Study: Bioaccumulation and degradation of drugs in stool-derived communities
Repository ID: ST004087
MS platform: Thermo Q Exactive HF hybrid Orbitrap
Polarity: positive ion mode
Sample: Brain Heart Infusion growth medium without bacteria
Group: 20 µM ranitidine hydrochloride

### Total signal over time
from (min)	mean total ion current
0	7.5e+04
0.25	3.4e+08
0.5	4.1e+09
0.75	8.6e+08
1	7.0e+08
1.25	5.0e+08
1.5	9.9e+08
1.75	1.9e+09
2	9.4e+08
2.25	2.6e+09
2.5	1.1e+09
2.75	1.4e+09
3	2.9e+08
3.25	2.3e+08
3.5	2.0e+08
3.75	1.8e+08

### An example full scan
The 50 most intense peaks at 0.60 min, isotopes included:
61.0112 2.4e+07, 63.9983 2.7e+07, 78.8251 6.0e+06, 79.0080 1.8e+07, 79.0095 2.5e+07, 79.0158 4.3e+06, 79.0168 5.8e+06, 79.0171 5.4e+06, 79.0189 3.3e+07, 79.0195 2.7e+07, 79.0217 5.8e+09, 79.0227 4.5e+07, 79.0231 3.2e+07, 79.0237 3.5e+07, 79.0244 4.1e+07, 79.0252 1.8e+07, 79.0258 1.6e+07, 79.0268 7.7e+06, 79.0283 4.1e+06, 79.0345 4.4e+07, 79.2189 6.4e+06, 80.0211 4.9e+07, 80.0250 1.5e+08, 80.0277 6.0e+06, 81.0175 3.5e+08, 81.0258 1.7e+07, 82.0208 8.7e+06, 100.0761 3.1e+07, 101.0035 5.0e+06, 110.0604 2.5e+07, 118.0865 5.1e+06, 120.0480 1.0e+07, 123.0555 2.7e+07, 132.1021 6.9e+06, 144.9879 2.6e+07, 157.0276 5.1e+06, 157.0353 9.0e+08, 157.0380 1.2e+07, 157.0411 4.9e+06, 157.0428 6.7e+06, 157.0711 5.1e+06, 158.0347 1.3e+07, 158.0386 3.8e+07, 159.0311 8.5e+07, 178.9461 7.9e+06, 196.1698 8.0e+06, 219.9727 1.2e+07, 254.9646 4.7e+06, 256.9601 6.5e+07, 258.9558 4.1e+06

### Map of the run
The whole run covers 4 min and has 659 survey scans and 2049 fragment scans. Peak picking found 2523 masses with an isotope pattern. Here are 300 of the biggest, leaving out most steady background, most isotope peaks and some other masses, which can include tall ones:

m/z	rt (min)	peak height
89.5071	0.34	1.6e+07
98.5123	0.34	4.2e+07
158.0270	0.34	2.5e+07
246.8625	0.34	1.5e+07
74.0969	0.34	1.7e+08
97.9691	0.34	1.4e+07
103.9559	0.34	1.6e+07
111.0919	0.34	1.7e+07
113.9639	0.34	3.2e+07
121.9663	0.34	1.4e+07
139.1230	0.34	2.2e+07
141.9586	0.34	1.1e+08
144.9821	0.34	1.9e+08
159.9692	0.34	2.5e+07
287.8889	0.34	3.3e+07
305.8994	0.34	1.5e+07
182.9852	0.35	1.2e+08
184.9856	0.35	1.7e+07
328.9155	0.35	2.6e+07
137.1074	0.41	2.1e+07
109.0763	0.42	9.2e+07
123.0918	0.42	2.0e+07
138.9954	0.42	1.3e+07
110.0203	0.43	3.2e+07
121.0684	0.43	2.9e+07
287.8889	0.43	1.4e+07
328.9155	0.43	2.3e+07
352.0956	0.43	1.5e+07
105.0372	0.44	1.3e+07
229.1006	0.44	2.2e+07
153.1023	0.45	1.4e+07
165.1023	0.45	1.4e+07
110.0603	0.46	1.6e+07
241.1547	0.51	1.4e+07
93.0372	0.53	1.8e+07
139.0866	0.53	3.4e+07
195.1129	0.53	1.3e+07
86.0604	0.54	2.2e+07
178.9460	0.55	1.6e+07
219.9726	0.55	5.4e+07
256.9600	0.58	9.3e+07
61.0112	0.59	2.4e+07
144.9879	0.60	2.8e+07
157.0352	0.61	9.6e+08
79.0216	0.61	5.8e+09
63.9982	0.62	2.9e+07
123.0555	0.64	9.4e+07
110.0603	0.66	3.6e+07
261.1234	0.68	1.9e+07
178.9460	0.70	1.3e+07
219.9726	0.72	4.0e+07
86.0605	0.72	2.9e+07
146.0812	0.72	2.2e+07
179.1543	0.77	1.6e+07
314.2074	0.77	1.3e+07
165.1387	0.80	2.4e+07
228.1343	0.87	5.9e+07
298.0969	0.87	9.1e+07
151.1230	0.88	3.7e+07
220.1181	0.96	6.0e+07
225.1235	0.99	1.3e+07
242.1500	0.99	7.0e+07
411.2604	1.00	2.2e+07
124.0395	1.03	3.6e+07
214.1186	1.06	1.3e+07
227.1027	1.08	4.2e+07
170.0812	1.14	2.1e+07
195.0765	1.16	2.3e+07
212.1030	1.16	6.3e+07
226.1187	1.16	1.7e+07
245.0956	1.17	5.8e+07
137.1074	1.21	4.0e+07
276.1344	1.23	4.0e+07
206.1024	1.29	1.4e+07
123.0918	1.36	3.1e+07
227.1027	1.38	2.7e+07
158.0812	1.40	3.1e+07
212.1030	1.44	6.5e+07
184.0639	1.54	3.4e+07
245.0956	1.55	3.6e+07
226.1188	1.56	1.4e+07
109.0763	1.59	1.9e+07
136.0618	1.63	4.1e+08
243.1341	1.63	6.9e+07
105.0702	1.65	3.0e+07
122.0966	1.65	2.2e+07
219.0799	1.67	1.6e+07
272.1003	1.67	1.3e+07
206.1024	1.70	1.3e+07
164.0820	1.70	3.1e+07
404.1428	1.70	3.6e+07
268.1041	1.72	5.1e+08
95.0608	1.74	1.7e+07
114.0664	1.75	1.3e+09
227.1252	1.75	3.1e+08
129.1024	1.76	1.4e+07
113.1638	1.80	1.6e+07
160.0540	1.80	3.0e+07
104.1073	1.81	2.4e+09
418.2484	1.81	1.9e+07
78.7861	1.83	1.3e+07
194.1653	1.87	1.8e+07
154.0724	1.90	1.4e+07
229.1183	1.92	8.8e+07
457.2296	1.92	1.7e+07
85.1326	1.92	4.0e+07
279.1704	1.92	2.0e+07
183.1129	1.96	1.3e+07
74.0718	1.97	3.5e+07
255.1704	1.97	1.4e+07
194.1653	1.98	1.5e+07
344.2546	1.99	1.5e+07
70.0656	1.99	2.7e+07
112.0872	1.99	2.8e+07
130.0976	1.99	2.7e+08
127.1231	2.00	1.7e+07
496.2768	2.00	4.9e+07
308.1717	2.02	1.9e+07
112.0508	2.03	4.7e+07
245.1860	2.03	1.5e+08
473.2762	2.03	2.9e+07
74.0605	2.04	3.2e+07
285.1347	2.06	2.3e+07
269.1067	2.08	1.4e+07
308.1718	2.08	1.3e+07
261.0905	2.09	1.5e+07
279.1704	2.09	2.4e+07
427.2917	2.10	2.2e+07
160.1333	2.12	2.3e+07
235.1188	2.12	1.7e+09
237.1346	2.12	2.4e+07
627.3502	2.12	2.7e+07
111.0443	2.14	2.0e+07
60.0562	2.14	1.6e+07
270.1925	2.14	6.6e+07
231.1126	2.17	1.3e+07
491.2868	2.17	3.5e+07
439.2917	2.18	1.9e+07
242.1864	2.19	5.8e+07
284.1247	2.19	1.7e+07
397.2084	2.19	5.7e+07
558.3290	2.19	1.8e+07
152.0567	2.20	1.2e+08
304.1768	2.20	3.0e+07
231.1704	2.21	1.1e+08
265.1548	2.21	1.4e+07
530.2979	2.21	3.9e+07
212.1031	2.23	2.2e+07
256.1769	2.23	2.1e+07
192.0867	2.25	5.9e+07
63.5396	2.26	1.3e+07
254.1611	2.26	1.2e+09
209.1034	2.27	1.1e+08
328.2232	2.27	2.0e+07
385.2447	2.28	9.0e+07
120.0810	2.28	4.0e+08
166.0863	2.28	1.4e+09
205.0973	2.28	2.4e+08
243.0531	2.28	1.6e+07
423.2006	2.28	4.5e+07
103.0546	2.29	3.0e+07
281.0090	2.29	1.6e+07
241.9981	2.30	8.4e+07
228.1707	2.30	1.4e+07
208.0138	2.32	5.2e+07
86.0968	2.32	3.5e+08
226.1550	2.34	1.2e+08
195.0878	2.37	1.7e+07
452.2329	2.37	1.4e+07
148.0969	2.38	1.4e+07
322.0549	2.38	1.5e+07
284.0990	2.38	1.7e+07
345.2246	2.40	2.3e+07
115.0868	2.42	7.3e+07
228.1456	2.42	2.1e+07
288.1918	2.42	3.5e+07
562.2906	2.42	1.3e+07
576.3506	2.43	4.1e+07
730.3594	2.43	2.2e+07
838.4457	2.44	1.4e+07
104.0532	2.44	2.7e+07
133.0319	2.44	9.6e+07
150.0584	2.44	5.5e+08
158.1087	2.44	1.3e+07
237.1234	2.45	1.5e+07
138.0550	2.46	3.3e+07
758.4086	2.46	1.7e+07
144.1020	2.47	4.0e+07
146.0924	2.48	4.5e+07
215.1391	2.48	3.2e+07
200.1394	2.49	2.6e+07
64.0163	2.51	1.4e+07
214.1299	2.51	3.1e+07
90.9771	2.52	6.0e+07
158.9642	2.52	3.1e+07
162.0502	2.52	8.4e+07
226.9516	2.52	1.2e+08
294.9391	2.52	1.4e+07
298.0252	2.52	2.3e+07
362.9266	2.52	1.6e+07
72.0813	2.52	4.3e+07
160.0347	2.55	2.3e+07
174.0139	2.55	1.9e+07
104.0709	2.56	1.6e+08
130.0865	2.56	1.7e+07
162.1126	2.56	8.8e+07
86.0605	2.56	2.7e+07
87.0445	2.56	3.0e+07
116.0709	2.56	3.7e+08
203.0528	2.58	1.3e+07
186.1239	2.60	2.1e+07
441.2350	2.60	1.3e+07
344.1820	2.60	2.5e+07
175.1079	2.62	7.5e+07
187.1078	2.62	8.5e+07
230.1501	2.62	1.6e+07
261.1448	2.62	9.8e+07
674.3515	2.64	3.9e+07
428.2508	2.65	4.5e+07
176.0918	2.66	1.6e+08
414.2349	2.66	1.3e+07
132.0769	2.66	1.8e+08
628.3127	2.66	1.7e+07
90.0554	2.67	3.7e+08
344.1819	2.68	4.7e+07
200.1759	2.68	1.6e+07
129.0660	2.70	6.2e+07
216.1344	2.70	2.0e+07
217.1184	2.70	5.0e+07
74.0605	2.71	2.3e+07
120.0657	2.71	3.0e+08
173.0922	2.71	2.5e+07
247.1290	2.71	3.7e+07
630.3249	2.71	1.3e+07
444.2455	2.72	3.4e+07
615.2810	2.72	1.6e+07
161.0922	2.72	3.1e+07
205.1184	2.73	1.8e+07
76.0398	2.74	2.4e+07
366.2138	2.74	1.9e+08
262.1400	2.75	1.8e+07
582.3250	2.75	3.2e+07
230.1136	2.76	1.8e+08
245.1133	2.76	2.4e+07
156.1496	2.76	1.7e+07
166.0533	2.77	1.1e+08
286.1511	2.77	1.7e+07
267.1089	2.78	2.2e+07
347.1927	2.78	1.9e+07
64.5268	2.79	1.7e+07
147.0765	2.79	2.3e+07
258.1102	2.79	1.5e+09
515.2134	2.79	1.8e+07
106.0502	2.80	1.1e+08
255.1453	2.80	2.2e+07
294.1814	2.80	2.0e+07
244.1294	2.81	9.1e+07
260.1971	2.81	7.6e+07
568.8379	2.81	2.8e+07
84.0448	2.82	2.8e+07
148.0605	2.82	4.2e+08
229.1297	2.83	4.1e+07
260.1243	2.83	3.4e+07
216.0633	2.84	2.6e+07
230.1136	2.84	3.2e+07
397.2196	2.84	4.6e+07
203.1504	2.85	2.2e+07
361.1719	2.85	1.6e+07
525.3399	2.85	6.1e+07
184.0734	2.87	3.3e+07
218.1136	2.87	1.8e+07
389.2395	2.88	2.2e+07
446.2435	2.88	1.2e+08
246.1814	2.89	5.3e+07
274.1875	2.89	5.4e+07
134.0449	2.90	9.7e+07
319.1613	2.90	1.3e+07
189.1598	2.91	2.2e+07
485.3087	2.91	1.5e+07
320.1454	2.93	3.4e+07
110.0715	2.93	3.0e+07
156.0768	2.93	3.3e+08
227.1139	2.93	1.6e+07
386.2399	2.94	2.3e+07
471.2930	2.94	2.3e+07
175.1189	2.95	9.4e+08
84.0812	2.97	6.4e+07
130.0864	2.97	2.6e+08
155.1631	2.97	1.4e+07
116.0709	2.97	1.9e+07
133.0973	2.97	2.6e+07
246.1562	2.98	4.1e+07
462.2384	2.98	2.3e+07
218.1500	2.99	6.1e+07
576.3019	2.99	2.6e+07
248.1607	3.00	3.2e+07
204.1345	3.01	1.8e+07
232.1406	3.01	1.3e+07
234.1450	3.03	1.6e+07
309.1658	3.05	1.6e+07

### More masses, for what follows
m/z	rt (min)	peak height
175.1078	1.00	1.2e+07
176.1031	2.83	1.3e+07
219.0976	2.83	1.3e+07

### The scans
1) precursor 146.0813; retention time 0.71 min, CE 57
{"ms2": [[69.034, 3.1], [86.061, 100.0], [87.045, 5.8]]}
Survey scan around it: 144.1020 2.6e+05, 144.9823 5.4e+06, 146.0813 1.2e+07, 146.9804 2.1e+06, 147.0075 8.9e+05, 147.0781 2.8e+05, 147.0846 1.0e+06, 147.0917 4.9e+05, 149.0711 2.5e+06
Likely 4-acetamidobutanoate, CC(=O)NCCCC(=O)O (C6H11NO3, [M+H]+).
Candidates for C6H11NO3 [M+H]+, with the chance of each:
0.76 4-acetamidobutanoate, CC(=O)NCCCC(=O)O
0.24 not listed
Peaks:
86.061 = C4H8NO+ loss of C2H4O2
87.045 = C4H7O2+ loss of C2H5NO

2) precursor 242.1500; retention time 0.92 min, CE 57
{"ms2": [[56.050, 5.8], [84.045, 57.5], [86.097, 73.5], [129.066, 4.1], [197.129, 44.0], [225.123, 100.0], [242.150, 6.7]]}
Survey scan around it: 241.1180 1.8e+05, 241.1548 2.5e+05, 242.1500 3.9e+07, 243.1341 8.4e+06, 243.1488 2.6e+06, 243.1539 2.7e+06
Tentatively CC(C)CC1NC(=O)C(CCC(N)=O)NC1=O or a related isomer (C11H19N3O3, [M+H]+). Class: Carboxylic acids and derivatives.
Peaks:
56.050 = C3H6N+
84.045 = C4H6NO+
86.097 = C5H12N+
129.066 = C5H9N2O2+
197.129 = C10H17N2O2+ loss of CH3NO
225.123 = C11H17N2O3+ loss of NH3
242.150 = C11H20N3O3+ (precursor)

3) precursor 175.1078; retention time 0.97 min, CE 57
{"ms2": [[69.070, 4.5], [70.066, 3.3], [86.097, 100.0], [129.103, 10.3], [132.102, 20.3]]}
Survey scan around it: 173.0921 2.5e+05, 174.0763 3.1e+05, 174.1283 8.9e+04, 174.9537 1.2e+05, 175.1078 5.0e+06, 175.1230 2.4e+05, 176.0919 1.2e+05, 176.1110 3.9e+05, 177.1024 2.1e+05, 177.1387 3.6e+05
Tentatively 2-(carbamoylamino)-3-methylpentanoic acid, CCC(C)C(NC(N)=O)C(=O)O or a related isomer (C7H14N2O3, [M+H]+). Class: Carboxylic acids and derivatives.
Candidates for C7H14N2O3 [M+H]+, with the chance of each:
0.40 2-(carbamoylamino)-3-methylpentanoic acid, CCC(C)C(NC(N)=O)C(=O)O
0.04 CC(C)CC(NC(N)=O)C(=O)O
0.56 not listed
Peaks:
69.070 = C5H9+
86.097 = C5H12N+ loss of C2H3NO3
129.103 = C6H13N2O+ loss of CH2O2
132.102 = C6H14NO2+ loss of HNCO

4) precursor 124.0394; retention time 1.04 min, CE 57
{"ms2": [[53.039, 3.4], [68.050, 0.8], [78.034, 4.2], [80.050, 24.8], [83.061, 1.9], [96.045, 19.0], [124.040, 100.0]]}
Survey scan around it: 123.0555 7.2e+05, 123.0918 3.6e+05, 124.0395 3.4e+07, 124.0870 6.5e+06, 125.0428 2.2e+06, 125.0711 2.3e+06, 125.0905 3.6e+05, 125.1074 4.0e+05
C6H5NO2, seen as [M+H]+. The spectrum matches nicotinic acid, O=C(O)c1cccnc1 (MSI level 2). The spectrum does not separate it from Isonicotinic acid (O=C(O)c1ccncc1). Compound class: Organoheterocyclic compounds > Pyridines and derivatives.
Peaks:
53.039 = C4H5+ loss of C2HNO2
68.050 = C4H6N+ loss of C2O2
78.034 = C5H4N+ loss of CH2O2
80.050 = C5H6N+ loss of CO2
96.045 = C5H6NO+ loss of CO
124.040 = C6H6NO2+ (precursor)

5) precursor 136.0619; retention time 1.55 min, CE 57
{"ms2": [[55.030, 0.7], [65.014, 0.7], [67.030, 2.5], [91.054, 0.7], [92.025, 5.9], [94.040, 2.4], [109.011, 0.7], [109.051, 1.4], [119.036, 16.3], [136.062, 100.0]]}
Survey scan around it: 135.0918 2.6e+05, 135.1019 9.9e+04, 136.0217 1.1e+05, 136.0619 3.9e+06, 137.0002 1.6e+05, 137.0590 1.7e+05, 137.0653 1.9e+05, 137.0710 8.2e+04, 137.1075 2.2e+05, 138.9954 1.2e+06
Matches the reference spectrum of Adenine. Formula C5H5N5, ion [M+H]+, structure Nc1nc[nH]c2ncnc1-2. Compound class: Organoheterocyclic compounds > Imidazopyrimidines.
Peaks:
55.030 = C2H3N2+ loss of C3H3N3
65.014 = C3HN2+ loss of C2H5N3
67.030 = C3H3N2+ loss of C2H3N3
92.025 = C4H2N3+ loss of CH4N2
94.040 = C4H4N3+ loss of CH2N2
109.051 = C4H5N4+ loss of HCN
119.036 = C5H3N4+ loss of NH3
136.062 = C5H6N5+ (precursor)

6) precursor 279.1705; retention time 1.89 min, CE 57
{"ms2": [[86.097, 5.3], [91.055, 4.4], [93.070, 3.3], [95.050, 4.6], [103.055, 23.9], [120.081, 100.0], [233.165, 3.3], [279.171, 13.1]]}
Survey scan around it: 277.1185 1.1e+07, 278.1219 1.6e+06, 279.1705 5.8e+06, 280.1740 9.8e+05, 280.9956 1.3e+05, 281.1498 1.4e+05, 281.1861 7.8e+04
Tentatively 2-[[(2S)-2-amino-3-phenylpropanoyl]amino]hexanoic acid, CCCCC(NC(=O)C(N)Cc1ccccc1)C(=O)O or a related isomer (C15H22N2O3, [M+H]+). Class: Carboxylic acids and derivatives.
Peaks:
86.097 = C5H12N+
91.055 = C7H7+
95.050 = C6H7O+
103.055 = C8H7+
120.081 = C8H10N+
279.171 = C15H23N2O3+ (precursor)

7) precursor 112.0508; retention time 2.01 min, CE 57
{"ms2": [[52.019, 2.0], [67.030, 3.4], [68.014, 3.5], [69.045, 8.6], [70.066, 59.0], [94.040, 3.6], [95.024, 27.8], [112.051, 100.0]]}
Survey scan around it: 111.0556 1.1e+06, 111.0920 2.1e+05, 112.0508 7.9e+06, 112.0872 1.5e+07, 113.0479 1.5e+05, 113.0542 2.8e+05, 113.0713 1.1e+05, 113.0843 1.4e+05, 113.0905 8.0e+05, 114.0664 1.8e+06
Likely Cytosine, N=c1ccnc(O)[nH]1 (C4H5N3O, [M+H]+). The spectrum may be mixed.

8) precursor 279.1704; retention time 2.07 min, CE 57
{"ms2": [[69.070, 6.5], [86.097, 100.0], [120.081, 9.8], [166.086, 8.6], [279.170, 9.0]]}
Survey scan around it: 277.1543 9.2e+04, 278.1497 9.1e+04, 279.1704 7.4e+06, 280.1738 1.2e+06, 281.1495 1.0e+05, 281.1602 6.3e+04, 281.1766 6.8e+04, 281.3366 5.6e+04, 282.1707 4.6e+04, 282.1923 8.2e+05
Tentatively H-Leu-Phe-OH, CC(C)CC(N)C(=O)NC(Cc1ccccc1)C(=O)O or a related isomer (C15H22N2O3, [M+H]+). Class: Carboxylic acids and derivatives.
Peaks:
69.070 = C5H9+
86.097 = C5H12N+
120.081 = C8H10N+
166.086 = C9H12NO2+
279.170 = C15H23N2O3+ (precursor)

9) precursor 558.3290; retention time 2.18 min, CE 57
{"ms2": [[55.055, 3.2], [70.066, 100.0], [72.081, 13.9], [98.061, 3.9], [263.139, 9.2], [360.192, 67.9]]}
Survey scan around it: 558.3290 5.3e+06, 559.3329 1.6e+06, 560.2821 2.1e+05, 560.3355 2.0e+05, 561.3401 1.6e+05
Likely CC(C)C(N)C(=O)NC(C(=O)N1CCCC1C(=O)N1CCCC1C(=O)NC(Cc1ccccc1)C(=O)O)C(C)C or a close isomer (C29H43N5O6, [M+H]+). Class: Polypeptides.
Peaks:
70.066 = C4H8N+
72.081 = C4H10N+
263.139 = C14H19N2O3+
360.192 = C19H26N3O4+

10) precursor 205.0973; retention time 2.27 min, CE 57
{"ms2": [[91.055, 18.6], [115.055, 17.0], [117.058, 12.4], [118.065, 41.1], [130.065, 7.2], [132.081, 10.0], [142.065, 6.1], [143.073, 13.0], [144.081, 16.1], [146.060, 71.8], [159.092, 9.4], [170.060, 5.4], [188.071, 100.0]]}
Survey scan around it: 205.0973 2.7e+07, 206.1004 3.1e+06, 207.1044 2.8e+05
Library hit: Tryptophan; C11H12N2O2; [M+H]+; NC(Cc1c[nH]c2ccccc12)C(=O)O. (Organoheterocyclic compounds / Indoles and derivatives).
Peaks:
91.055 = C7H7+
115.055 = C9H7+ loss of C2H6N2O2
117.058 = C8H7N+•
118.065 = C8H8N+ loss of C3H5NO2
130.065 = C9H8N+ indolylmethyl (quinolinium)
132.081 = C9H10N+ loss of C2H3NO2
142.065 = C10H8N+ loss of CH5NO2
143.073 = C10H9N+•
144.081 = C10H10N+ loss of CH3NO2
146.060 = C9H8NO+ loss of C2H5NO
159.092 = C10H11N2+ tryptophan immonium
170.060 = C11H8NO+ loss of H2O + NH3
188.071 = C11H10NO2+ loss of NH3

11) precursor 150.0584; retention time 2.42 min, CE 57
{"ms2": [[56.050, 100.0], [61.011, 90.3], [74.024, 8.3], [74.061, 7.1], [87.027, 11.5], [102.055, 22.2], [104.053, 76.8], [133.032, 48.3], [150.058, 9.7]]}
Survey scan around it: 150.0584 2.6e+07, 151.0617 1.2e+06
Neutral formula C5H11NO2S ([M+H]+); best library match Methionine, SMILES CSCCC(N)C(=O)O. (Organic acids and derivatives / Carboxylic acids and derivatives).
Peaks:
56.050 = C3H6N+ loss of C2H6O2S
61.011 = C2H5S+ loss of C3H7NO2
74.024 = C2H4NO2+ loss of C3H8S
74.061 = C3H8NO+ loss of C2H4OS
87.027 = C4H7S+ loss of CH5NO2
102.055 = C4H8NO2+ loss of CH4S
104.053 = C4H10NS+ loss of CH2O2
133.032 = C5H9O2S+ loss of NH3
150.058 = C5H12NO2S+ (precursor)

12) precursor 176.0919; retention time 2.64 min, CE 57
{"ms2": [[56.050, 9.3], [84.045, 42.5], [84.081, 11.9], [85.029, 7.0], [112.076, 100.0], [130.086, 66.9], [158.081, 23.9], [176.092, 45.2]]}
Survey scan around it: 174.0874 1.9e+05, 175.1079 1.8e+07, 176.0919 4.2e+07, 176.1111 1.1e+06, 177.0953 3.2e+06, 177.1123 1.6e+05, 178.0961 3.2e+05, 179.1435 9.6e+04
[M+H]+ of C7H13NO4; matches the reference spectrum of CCNC(CCC(=O)O)C(=O)O.
Peaks:
84.045 = C4H6NO+ loss of C3H8O3
84.081 = C5H10N+ loss of C2H4O4
85.029 = C4H5O2+ loss of C3H9NO2
112.076 = C6H10NO+ loss of CH2O2 + H2O
130.086 = C6H12NO2+ loss of CH2O2
158.081 = C7H12NO3+ loss of H2O
176.092 = C7H14NO4+ (precursor)

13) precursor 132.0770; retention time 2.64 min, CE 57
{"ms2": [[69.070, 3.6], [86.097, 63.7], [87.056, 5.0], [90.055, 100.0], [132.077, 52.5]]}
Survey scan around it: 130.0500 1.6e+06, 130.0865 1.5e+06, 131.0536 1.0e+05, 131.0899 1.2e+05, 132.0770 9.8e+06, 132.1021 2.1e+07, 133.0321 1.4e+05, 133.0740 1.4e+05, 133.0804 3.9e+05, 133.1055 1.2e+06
Likely Creatine, CN(CC(=O)O)C(=N)N (C4H9N3O2, [M+H]+). Class: Carboxylic acids and derivatives. The spectrum may be mixed.
Candidates for C4H9N3O2 [M+H]+, with the chance of each:
0.88 Creatine, CN(CC(=O)O)C(=N)N
0.12 not listed
Peaks:
87.056 = C3H7N2O+ loss of CH3NO
90.055 = C3H8NO2+ loss of CH2N2
132.077 = C4H10N3O2+ (precursor)

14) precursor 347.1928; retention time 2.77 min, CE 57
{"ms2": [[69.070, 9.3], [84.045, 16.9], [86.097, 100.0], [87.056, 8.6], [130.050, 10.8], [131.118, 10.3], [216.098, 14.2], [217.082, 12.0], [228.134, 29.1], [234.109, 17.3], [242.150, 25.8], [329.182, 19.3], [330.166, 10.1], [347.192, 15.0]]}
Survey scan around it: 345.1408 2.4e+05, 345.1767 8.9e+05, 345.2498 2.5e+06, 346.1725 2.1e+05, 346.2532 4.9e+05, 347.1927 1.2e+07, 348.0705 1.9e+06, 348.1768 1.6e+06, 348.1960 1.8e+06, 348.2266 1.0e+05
Tentatively Ile-Asn-Thr, CCC(C)C(N)C(=O)NC(CC(N)=O)C(=O)NC(C(=O)O)C(C)O or a related isomer (C14H26N4O6, [M+H]+). Class: Polypeptides.
Candidates for C14H26N4O6 [M+H]+, with the chance of each:
0.42 Ile-Asn-Thr, CCC(C)C(N)C(=O)NC(CC(N)=O)C(=O)NC(C(=O)O)C(C)O
0.07 Leu-Asn-Thr, CC(C)CC(N)C(=O)NC(CC(N)=O)C(=O)NC(C(=O)O)C(C)O
0.51 not listed
Peaks:
69.070 = C5H9+
84.045 = C4H6NO+
86.097 = C5H12N+
87.056 = C3H7N2O+
130.050 = C5H8NO3+
131.118 = C6H15N2O+
216.098 = C8H14N3O4+
217.082 = C8H13N2O5+
228.134 = C10H18N3O3+
234.109 = C8H16N3O5+
242.150 = C11H20N3O3+
329.182 = C14H25N4O5+ loss of H2O
347.192 = C14H27N4O6+ (precursor)

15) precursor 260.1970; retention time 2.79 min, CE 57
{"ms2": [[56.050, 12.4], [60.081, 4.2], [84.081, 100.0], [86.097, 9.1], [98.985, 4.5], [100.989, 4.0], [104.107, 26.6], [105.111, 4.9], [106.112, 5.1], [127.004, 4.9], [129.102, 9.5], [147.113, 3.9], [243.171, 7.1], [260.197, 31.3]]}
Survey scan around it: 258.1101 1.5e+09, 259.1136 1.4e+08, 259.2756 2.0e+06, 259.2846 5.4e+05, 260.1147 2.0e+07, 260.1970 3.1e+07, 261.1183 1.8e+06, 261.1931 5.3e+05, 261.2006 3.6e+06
C12H25N3O3, [M+H]+: H-Lys-Leu-OH or an isomer (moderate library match). CC(C)CC(NC(=O)C(N)CCCCN)C(=O)O. Class: Carboxylic acids and derivatives.
Peaks:
56.050 = C3H6N+
84.081 = C5H10N+
86.097 = C5H12N+
129.102 = C6H13N2O+
147.113 = C6H15N2O2+
243.171 = C12H23N2O3+ loss of NH3
260.197 = C12H26N3O3+ (precursor)

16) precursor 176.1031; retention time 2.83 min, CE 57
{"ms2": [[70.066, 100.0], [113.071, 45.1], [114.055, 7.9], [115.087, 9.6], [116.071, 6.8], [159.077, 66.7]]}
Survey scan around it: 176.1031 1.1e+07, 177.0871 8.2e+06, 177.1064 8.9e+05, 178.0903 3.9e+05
Citrulline, C6H13N3O3, [M+H]+, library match (level 2). SMILES NC(=O)NCCCC(N)C(=O)O. Class: Organic acids and derivatives > Carboxylic acids and derivatives.
Peaks:
70.066 = C4H8N+
113.071 = C5H9N2O+ loss of CH5NO2
114.055 = C5H8NO2+ loss of CH6N2O
115.087 = C5H11N2O+ loss of CH3NO2
116.071 = C5H10NO2+ loss of CH4N2O
159.077 = C6H11N2O3+ loss of NH3

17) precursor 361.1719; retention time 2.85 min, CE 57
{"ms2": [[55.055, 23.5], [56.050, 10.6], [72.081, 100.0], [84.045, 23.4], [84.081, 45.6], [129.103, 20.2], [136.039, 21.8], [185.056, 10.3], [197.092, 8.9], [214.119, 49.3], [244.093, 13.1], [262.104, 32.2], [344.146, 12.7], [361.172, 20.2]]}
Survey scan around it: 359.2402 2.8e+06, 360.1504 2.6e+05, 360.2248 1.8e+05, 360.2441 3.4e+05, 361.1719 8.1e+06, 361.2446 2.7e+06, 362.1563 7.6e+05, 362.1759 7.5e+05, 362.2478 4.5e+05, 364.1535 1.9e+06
Tentatively Val-Asn-Glu, CC(C)C(N)C(=O)NC(CC(N)=O)C(=O)NC(CCC(=O)O)C(=O)O or a related isomer (C14H24N4O7, [M+H]+).
Peaks:
55.055 = C4H7+
56.050 = C3H6N+
72.081 = C4H10N+
84.045 = C4H6NO+
84.081 = C5H10N+
129.103 = C6H13N2O+
136.039 = C7H6NO2+
185.056 = C7H9N2O4+
197.092 = C9H13N2O3+
214.119 = C9H16N3O3+
244.093 = C9H14N3O5+
262.104 = C9H16N3O6+ loss of C5H9NO
344.146 = C14H22N3O7+ loss of NH3
361.172 = C14H25N4O7+ (precursor)

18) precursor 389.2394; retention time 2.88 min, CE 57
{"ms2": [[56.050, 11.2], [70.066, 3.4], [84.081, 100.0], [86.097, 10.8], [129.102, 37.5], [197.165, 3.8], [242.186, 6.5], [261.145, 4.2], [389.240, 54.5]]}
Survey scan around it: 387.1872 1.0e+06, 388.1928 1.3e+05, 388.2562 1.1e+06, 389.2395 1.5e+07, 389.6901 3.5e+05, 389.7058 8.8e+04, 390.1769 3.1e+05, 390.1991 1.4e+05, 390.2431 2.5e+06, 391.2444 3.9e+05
Tentatively Lys-Ile-Glu, CCC(C)C(NC(=O)C(N)CCCCN)C(=O)NC(CCC(=O)O)C(=O)O or a related isomer (C17H32N4O6, [M+H]+). Class: Polypeptides.
Candidates for C17H32N4O6 [M+H]+, with the chance of each:
0.30 Lys-Ile-Glu, CCC(C)C(NC(=O)C(N)CCCCN)C(=O)NC(CCC(=O)O)C(=O)O
0.11 Lys-Leu-Glu, CC(C)CC(NC(=O)C(N)CCCCN)C(=O)NC(CCC(=O)O)C(=O)O
0.59 not listed
Peaks:
56.050 = C3H6N+
84.081 = C5H10N+
86.097 = C5H12N+
129.102 = C6H13N2O+
242.186 = C12H24N3O2+
261.145 = C11H21N2O5+
389.240 = C17H33N4O6+ (precursor)

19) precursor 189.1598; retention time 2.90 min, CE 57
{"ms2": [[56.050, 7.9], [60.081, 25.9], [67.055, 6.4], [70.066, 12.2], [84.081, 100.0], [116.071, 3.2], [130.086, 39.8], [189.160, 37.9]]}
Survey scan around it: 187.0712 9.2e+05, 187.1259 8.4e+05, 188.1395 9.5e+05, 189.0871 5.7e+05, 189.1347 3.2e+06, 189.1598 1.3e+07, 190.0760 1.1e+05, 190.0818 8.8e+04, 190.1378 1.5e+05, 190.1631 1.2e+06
Level 2: Nepsilon,nepsilon,nepsilon-trimethyllysine | C9H20N2O2 | [M+H]+ | C[N+](C)(C)CCCCC(N)C(=O)[O-]. Belongs to Carboxylic acids and derivatives.
Peaks:
56.050 = C3H6N+
60.081 = C3H10N+ protonated trimethylamine
67.055 = C5H7+
84.081 = C5H10N+
130.086 = C6H12NO2+ loss of C3H9N
189.160 = C9H21N2O2+ (precursor)

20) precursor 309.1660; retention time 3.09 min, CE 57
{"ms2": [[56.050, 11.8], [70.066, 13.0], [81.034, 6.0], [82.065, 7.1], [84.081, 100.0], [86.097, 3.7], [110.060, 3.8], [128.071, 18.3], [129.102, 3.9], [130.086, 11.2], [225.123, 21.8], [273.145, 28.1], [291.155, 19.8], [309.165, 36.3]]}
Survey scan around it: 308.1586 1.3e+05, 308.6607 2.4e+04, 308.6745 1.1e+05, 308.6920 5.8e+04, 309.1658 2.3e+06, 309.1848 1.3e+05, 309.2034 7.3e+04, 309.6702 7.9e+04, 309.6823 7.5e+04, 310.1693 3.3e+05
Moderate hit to fructosyl-lysine, NC(CCCCNCC(=O)C(O)C(O)C(O)CO)C(=O)O; C12H24N2O7 as [M+H]+. The formula is firmer than the structure. Compound class: Carboxylic acids and derivatives.
Peaks:
56.050 = C3H6N+
70.066 = C4H8N+
81.034 = C5H5O+
82.065 = C5H8N+
84.081 = C5H10N+
110.060 = C6H8NO+
128.071 = C6H10NO2+
130.086 = C6H12NO2+
225.123 = C11H17N2O3+
273.145 = C12H21N2O5+ loss of 2 H2O
291.155 = C12H23N2O6+ loss of H2O
309.165 = C12H25N2O7+ (precursor)

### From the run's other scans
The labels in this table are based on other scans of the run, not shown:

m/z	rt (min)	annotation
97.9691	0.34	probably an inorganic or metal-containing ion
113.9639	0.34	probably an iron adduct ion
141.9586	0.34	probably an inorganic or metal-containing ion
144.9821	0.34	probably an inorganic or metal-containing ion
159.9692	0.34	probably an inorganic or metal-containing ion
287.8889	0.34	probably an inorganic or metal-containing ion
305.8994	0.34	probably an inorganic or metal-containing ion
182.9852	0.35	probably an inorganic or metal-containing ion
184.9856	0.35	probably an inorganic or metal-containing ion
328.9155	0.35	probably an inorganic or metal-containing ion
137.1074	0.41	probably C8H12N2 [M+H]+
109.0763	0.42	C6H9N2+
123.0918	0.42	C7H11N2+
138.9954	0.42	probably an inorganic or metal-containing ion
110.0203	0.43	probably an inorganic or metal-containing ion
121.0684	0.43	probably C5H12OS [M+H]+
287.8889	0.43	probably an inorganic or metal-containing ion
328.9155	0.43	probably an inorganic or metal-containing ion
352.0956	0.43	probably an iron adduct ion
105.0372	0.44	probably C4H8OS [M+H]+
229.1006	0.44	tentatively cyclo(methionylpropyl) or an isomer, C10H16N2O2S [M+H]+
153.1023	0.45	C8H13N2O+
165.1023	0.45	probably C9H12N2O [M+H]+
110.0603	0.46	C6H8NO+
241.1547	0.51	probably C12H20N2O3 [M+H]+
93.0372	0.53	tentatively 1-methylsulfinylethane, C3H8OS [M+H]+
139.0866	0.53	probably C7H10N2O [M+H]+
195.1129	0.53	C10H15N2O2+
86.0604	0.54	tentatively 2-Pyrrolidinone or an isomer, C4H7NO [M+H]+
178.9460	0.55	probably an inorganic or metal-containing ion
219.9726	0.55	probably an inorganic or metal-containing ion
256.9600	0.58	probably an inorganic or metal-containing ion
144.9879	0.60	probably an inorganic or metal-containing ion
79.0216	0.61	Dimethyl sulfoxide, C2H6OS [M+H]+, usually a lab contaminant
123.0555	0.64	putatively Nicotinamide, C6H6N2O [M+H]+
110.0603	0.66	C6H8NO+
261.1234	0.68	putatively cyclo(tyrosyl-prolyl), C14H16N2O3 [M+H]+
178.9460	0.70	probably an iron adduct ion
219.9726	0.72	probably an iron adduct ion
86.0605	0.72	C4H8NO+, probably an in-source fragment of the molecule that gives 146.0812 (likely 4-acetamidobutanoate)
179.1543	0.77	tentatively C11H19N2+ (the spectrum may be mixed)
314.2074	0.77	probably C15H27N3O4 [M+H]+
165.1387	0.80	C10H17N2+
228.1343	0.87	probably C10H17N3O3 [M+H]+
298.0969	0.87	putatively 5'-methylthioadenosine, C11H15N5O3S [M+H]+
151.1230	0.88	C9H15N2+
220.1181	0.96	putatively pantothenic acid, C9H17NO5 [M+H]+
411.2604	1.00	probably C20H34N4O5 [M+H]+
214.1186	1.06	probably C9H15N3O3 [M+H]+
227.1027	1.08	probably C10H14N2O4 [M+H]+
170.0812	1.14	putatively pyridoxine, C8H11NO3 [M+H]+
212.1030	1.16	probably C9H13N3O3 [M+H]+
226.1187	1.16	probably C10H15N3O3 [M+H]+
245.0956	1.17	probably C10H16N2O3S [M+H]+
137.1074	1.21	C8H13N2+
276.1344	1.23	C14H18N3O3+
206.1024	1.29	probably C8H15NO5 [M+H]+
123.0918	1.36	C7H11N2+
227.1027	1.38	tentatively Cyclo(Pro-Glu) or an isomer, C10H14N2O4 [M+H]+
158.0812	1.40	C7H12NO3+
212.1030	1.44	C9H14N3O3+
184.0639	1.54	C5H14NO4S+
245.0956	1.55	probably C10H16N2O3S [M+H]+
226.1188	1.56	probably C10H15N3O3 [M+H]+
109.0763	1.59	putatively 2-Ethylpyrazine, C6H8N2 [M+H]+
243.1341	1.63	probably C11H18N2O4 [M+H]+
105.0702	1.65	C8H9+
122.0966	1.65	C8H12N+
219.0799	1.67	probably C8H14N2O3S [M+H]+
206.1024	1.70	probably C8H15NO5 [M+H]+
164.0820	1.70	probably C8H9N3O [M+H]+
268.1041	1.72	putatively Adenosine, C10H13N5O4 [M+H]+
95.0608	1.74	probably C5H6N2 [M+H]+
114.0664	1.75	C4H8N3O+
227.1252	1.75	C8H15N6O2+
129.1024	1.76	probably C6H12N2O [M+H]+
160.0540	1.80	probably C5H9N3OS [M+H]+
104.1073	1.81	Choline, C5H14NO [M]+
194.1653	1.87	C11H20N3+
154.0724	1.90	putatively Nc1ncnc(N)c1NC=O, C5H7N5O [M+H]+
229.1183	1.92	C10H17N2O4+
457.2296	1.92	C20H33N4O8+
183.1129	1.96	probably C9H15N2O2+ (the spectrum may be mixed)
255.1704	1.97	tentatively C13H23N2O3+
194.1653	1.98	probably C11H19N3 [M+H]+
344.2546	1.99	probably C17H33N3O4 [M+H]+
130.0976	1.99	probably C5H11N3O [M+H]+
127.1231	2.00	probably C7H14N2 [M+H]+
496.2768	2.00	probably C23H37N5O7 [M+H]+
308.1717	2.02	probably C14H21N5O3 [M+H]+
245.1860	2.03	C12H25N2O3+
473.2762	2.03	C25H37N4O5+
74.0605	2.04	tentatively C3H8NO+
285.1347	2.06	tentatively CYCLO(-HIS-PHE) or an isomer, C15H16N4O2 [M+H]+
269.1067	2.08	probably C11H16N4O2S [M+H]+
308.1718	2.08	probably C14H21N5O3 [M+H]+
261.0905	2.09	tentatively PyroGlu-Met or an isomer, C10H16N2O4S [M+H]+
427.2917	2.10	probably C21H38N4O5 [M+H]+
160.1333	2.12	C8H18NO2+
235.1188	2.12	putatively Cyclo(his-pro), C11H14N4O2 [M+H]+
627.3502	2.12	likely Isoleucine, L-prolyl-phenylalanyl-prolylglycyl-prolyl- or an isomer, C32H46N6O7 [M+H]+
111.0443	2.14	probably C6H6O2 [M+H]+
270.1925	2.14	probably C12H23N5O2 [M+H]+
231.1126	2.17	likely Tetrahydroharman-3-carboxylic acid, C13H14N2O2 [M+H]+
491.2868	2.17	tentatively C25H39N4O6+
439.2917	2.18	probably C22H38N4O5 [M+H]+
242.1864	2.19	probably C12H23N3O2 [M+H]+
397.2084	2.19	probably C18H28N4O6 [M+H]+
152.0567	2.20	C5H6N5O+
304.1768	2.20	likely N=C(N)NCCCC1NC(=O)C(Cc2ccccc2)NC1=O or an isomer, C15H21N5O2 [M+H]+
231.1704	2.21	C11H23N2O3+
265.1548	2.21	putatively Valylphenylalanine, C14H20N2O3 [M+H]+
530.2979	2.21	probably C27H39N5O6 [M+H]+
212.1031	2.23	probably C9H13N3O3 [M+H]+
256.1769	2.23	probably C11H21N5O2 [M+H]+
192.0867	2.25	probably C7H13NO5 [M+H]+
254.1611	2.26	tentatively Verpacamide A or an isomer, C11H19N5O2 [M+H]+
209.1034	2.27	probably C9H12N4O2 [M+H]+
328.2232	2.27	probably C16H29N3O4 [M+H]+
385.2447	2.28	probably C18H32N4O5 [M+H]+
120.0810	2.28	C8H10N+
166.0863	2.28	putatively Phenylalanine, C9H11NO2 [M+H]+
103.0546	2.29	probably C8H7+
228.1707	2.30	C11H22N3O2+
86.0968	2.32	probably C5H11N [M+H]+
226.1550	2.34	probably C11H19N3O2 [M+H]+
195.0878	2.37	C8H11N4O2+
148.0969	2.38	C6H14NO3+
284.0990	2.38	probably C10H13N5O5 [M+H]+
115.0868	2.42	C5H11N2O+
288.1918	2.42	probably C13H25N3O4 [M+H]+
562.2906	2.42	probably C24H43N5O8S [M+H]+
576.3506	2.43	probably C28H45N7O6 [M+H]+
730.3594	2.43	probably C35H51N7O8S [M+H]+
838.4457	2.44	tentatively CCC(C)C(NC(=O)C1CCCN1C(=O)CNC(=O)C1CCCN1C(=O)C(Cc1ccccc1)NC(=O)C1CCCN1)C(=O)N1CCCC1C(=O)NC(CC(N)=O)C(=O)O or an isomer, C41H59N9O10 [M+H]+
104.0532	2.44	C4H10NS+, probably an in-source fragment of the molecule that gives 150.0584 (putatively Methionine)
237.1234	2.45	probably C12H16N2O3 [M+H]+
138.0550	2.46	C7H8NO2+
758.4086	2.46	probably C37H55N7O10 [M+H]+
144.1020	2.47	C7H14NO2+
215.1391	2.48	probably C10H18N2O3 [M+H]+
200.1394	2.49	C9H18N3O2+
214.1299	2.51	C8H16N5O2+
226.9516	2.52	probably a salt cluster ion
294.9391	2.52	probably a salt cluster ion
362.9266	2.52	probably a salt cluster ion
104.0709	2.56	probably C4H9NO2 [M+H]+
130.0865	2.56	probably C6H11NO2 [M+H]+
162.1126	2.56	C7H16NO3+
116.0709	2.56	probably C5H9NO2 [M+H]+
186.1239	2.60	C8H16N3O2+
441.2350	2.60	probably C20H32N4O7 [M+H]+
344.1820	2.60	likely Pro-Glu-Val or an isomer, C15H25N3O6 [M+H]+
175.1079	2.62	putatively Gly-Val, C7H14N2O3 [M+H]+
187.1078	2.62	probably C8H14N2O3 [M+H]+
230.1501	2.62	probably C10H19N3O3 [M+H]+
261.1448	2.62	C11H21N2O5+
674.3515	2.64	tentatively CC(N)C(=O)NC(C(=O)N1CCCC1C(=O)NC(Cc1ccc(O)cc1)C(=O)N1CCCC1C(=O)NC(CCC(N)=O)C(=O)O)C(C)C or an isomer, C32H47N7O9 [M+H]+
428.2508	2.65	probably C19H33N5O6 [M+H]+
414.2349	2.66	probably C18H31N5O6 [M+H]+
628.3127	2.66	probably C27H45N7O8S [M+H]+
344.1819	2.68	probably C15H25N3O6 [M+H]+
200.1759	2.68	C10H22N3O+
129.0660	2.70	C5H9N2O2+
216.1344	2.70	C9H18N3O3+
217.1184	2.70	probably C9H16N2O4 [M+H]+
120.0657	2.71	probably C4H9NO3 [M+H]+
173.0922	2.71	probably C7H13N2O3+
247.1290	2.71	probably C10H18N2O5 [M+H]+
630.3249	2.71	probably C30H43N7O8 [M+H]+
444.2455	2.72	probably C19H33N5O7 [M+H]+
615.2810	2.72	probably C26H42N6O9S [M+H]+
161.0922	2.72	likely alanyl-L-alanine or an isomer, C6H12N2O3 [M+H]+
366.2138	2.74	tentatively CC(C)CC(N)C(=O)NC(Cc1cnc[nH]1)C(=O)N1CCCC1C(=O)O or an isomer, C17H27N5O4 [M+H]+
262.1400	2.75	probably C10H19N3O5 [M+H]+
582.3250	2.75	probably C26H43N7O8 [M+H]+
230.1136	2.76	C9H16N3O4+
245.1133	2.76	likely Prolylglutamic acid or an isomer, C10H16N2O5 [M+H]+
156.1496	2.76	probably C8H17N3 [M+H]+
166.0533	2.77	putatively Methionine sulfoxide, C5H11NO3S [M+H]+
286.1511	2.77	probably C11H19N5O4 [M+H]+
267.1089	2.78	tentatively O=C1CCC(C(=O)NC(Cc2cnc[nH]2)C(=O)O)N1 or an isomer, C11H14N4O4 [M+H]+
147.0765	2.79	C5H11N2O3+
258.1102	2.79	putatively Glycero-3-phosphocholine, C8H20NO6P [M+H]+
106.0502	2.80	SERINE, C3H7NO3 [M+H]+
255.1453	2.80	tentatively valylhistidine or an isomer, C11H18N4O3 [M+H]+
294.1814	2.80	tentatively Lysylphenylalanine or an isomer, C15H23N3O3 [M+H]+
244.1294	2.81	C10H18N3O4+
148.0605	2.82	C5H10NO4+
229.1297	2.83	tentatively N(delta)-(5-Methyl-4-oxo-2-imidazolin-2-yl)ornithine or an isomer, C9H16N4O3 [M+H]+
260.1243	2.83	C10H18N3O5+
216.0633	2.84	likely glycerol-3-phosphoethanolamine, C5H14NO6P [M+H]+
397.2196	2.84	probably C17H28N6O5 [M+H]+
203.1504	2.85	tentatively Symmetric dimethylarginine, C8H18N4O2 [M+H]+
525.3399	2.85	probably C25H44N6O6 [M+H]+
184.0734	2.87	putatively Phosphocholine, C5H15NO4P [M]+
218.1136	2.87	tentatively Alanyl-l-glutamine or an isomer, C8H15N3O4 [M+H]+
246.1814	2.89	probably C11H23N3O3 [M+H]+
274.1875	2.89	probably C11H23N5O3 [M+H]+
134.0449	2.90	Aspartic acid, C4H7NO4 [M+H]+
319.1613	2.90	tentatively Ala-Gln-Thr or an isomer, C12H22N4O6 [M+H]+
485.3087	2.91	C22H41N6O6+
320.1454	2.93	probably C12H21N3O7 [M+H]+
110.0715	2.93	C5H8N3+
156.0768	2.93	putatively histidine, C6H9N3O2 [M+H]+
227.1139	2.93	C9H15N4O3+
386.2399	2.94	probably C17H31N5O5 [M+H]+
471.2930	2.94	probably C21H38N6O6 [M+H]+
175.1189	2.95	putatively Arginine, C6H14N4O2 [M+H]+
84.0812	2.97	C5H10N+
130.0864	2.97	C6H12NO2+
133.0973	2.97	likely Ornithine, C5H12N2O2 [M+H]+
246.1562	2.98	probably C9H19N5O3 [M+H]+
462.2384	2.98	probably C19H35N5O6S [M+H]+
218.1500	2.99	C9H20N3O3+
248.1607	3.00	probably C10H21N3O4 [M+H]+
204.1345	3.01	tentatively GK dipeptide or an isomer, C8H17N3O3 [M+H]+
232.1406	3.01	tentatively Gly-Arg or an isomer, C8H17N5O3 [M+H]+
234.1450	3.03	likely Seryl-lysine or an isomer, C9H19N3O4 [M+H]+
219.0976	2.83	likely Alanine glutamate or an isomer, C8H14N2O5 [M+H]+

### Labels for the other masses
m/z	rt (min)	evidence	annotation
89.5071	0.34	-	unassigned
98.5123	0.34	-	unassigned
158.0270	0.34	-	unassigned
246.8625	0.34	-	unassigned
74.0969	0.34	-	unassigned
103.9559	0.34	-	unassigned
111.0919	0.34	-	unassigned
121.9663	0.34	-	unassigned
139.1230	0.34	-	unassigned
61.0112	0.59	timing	probably [M+H-H2O]+ of the molecule that gives 79.0216 (Dimethyl sulfoxide), usually a lab contaminant
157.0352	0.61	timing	probably [2M+H]+ of the molecule that gives 79.0216 (Dimethyl sulfoxide), usually a lab contaminant
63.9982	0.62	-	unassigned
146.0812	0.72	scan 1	likely 4-acetamidobutanoate, C6H11NO3 [M+H]+
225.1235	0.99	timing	probably [M+H-NH3]+ of the molecule that gives 242.1500 (tentatively CC(C)CC1NC(=O)C(CCC(N)=O)NC1=O or an isomer)
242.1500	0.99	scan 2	tentatively CC(C)CC1NC(=O)C(CCC(N)=O)NC1=O or an isomer, C11H19N3O3 [M+H]+
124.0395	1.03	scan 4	putatively nicotinic acid or an isomer, C6H5NO2 [M+H]+
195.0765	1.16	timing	probably [M+H-NH3]+ of the molecule that gives 212.1030 (C9H13N3O3)
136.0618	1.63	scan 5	putatively Adenine, C5H5N5 [M+H]+
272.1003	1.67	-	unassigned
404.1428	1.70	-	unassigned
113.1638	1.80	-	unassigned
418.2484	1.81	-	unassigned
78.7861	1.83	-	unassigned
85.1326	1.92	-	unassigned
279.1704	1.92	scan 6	tentatively 2-[[(2S)-2-amino-3-phenylpropanoyl]amino]hexanoic acid or an isomer, C15H22N2O3 [M+H]+
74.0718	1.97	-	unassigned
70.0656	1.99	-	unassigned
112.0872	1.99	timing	probably [M+H-H2O]+ of the molecule that gives 130.0976 (C5H11N3O)
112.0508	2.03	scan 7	likely Cytosine, C4H5N3O [M+H]+ (the spectrum may be mixed)
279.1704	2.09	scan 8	tentatively H-Leu-Phe-OH or an isomer, C15H22N2O3 [M+H]+
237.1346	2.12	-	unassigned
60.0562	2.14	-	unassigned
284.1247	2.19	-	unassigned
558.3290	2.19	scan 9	likely CC(C)C(N)C(=O)NC(C(=O)N1CCCC1C(=O)N1CCCC1C(=O)NC(Cc1ccccc1)C(=O)O)C(C)C or an isomer, C29H43N5O6 [M+H]+
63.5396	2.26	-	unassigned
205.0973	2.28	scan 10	putatively Tryptophan, C11H12N2O2 [M+H]+
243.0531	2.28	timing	probably [M+K]+ of the molecule that gives 205.0973 (putatively Tryptophan)
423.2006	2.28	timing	probably [M+K]+ of the molecule that gives 385.2447 (C18H32N4O5)
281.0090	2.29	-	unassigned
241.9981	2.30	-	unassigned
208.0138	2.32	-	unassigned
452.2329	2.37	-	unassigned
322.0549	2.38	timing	probably [M+K]+ of the molecule that gives 284.0990 (C10H13N5O5)
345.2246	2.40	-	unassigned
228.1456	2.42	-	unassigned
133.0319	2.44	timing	probably [M+H-NH3]+ of the molecule that gives 150.0584 (putatively Methionine)
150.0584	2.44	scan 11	putatively Methionine, C5H11NO2S [M+H]+
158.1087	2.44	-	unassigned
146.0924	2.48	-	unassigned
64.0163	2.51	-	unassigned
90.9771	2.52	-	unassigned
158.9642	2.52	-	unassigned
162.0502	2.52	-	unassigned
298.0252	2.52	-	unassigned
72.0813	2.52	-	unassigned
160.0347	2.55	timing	probably [M+2Na-H]+ of the molecule that gives 116.0709 (C5H9NO2)
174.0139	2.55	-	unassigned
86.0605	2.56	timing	probably [M+H-H2O]+ of the molecule that gives 104.0709 (C4H9NO2)
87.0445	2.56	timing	probably [M+H-NH3]+ of the molecule that gives 104.0709 (C4H9NO2)
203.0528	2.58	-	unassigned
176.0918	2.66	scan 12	putatively CCNC(CCC(=O)O)C(=O)O, C7H13NO4 [M+H]+
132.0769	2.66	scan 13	likely Creatine, C4H9N3O2 [M+H]+ (the spectrum may be mixed)
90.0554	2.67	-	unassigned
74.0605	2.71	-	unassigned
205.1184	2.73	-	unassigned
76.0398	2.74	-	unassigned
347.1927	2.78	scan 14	tentatively Ile-Asn-Thr or an isomer, C14H26N4O6 [M+H]+
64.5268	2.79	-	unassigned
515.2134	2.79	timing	probably [2M+H]+ of the molecule that gives 258.1102 (putatively Glycero-3-phosphocholine)
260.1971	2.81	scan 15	tentatively H-Lys-Leu-OH or an isomer, C12H25N3O3 [M+H]+
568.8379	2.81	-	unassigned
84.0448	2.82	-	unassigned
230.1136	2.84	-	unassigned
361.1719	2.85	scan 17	tentatively Val-Asn-Glu or an isomer, C14H24N4O7 [M+H]+
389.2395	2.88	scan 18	tentatively Lys-Ile-Glu or an isomer, C17H32N4O6 [M+H]+
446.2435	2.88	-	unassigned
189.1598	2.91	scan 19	putatively Nepsilon,nepsilon,nepsilon-trimethyllysine, C9H20N2O2 [M+H]+
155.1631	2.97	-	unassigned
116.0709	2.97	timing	probably [M+H-NH3]+ of the molecule that gives 133.0973 (likely Ornithine)
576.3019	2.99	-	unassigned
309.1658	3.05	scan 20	tentatively fructosyl-lysine or an isomer, C12H24N2O7 [M+H]+
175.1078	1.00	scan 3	tentatively 2-(carbamoylamino)-3-methylpentanoic acid or an isomer, C7H14N2O3 [M+H]+
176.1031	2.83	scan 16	putatively Citrulline, C6H13N3O3 [M+H]+

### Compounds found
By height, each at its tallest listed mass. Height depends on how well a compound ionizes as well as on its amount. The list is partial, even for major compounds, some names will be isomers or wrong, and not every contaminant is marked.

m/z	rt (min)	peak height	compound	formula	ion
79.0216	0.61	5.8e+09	Dimethyl sulfoxide, usually a lab contaminant	C2H6OS	[M+H]+
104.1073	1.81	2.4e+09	Choline	C5H14NO	[M]+
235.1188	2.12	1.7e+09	putatively Cyclo(his-pro)	C11H14N4O2	[M+H]+
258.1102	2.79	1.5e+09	putatively Glycero-3-phosphocholine	C8H20NO6P	[M+H]+
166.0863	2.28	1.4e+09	putatively Phenylalanine	C9H11NO2	[M+H]+
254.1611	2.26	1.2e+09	tentatively Verpacamide A or an isomer	C11H19N5O2	[M+H]+
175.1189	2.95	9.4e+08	putatively Arginine	C6H14N4O2	[M+H]+
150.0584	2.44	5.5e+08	putatively Methionine	C5H11NO2S	[M+H]+
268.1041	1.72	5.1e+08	putatively Adenosine	C10H13N5O4	[M+H]+
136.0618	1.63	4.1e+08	putatively Adenine	C5H5N5	[M+H]+
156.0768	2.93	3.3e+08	putatively histidine	C6H9N3O2	[M+H]+
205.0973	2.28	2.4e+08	putatively Tryptophan	C11H12N2O2	[M+H]+
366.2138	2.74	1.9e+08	tentatively CC(C)CC(N)C(=O)NC(Cc1cnc[nH]1)C(=O)N1CCCC1C(=O)O or an isomer	C17H27N5O4	[M+H]+
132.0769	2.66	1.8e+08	likely Creatine (the spectrum may be mixed)	C4H9N3O2	[M+H]+
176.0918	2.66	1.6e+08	putatively CCNC(CCC(=O)O)C(=O)O	C7H13NO4	[M+H]+
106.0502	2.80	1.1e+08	SERINE	C3H7NO3	[M+H]+
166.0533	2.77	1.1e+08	putatively Methionine sulfoxide	C5H11NO3S	[M+H]+
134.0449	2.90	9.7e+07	Aspartic acid	C4H7NO4	[M+H]+
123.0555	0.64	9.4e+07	putatively Nicotinamide	C6H6N2O	[M+H]+
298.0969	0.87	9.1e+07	putatively 5'-methylthioadenosine	C11H15N5O3S	[M+H]+
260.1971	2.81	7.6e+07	tentatively H-Lys-Leu-OH or an isomer	C12H25N3O3	[M+H]+
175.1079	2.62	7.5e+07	putatively Gly-Val	C7H14N2O3	[M+H]+
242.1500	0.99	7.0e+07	tentatively CC(C)CC1NC(=O)C(CCC(N)=O)NC1=O or an isomer	C11H19N3O3	[M+H]+
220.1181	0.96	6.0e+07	putatively pantothenic acid	C9H17NO5	[M+H]+
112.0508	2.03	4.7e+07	likely Cytosine (the spectrum may be mixed)	C4H5N3O	[M+H]+
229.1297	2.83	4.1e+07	tentatively N(delta)-(5-Methyl-4-oxo-2-imidazolin-2-yl)ornithine or an isomer	C9H16N4O3	[M+H]+
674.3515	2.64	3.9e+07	tentatively CC(N)C(=O)NC(C(=O)N1CCCC1C(=O)NC(Cc1ccc(O)cc1)C(=O)N1CCCC1C(=O)NC(CCC(N)=O)C(=O)O)C(C)C or an isomer	C32H47N7O9	[M+H]+
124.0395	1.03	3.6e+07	putatively nicotinic acid or an isomer	C6H5NO2	[M+H]+
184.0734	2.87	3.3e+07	putatively Phosphocholine	C5H15NO4P	[M]+
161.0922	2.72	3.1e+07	likely alanyl-L-alanine or an isomer	C6H12N2O3	[M+H]+
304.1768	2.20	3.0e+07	likely N=C(N)NCCCC1NC(=O)C(Cc2ccccc2)NC1=O or an isomer	C15H21N5O2	[M+H]+
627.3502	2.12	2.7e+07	likely Isoleucine, L-prolyl-phenylalanyl-prolylglycyl-prolyl- or an isomer	C32H46N6O7	[M+H]+
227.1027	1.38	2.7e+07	tentatively Cyclo(Pro-Glu) or an isomer	C10H14N2O4	[M+H]+
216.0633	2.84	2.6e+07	likely glycerol-3-phosphoethanolamine	C5H14NO6P	[M+H]+
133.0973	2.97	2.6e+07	likely Ornithine	C5H12N2O2	[M+H]+
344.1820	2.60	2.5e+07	likely Pro-Glu-Val or an isomer	C15H25N3O6	[M+H]+
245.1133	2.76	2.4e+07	likely Prolylglutamic acid or an isomer	C10H16N2O5	[M+H]+
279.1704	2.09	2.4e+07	tentatively H-Leu-Phe-OH or an isomer	C15H22N2O3	[M+H]+
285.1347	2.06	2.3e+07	tentatively CYCLO(-HIS-PHE) or an isomer	C15H16N4O2	[M+H]+
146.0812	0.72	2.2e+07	likely 4-acetamidobutanoate	C6H11NO3	[M+H]+
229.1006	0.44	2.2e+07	tentatively cyclo(methionylpropyl) or an isomer	C10H16N2O2S	[M+H]+
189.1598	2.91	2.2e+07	putatively Nepsilon,nepsilon,nepsilon-trimethyllysine	C9H20N2O2	[M+H]+
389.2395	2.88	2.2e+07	tentatively Lys-Ile-Glu or an isomer	C17H32N4O6	[M+H]+
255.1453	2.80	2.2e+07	tentatively valylhistidine or an isomer	C11H18N4O3	[M+H]+
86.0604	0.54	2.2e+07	tentatively 2-Pyrrolidinone or an isomer	C4H7NO	[M+H]+
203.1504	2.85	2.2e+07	tentatively Symmetric dimethylarginine	C8H18N4O2	[M+H]+
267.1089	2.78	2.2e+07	tentatively O=C1CCC(C(=O)NC(Cc2cnc[nH]2)C(=O)O)N1 or an isomer	C11H14N4O4	[M+H]+
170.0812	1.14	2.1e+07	putatively pyridoxine	C8H11NO3	[M+H]+
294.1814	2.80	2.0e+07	tentatively Lysylphenylalanine or an isomer	C15H23N3O3	[M+H]+
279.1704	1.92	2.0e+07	tentatively 2-[[(2S)-2-amino-3-phenylpropanoyl]amino]hexanoic acid or an isomer	C15H22N2O3	[M+H]+
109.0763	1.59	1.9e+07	putatively 2-Ethylpyrazine	C6H8N2	[M+H]+
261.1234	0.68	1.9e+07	putatively cyclo(tyrosyl-prolyl)	C14H16N2O3	[M+H]+
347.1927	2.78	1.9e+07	tentatively Ile-Asn-Thr or an isomer	C14H26N4O6	[M+H]+
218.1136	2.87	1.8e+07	tentatively Alanyl-l-glutamine or an isomer	C8H15N3O4	[M+H]+
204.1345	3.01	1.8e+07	tentatively GK dipeptide or an isomer	C8H17N3O3	[M+H]+
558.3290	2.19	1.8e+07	likely CC(C)C(N)C(=O)NC(C(=O)N1CCCC1C(=O)N1CCCC1C(=O)NC(Cc1ccccc1)C(=O)O)C(C)C or an isomer	C29H43N5O6	[M+H]+
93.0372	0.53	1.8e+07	tentatively 1-methylsulfinylethane	C3H8OS	[M+H]+
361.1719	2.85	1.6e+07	tentatively Val-Asn-Glu or an isomer	C14H24N4O7	[M+H]+
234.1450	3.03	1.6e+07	likely Seryl-lysine or an isomer	C9H19N3O4	[M+H]+
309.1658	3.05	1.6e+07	tentatively fructosyl-lysine or an isomer	C12H24N2O7	[M+H]+
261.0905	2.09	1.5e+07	tentatively PyroGlu-Met or an isomer	C10H16N2O4S	[M+H]+
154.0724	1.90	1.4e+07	putatively Nc1ncnc(N)c1NC=O	C5H7N5O	[M+H]+
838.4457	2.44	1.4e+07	tentatively CCC(C)C(NC(=O)C1CCCN1C(=O)CNC(=O)C1CCCN1C(=O)C(Cc1ccccc1)NC(=O)C1CCCN1)C(=O)N1CCCC1C(=O)NC(CC(N)=O)C(=O)O or an isomer	C41H59N9O10	[M+H]+
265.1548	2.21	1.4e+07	putatively Valylphenylalanine	C14H20N2O3	[M+H]+
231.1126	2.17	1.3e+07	likely Tetrahydroharman-3-carboxylic acid	C13H14N2O2	[M+H]+
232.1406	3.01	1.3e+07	tentatively Gly-Arg or an isomer	C8H17N5O3	[M+H]+
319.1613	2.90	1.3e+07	tentatively Ala-Gln-Thr or an isomer	C12H22N4O6	[M+H]+
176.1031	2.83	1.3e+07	putatively Citrulline	C6H13N3O3	[M+H]+
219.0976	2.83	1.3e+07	likely Alanine glutamate or an isomer	C8H14N2O5	[M+H]+
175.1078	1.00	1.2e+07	tentatively 2-(carbamoylamino)-3-methylpentanoic acid or an isomer	C7H14N2O3	[M+H]+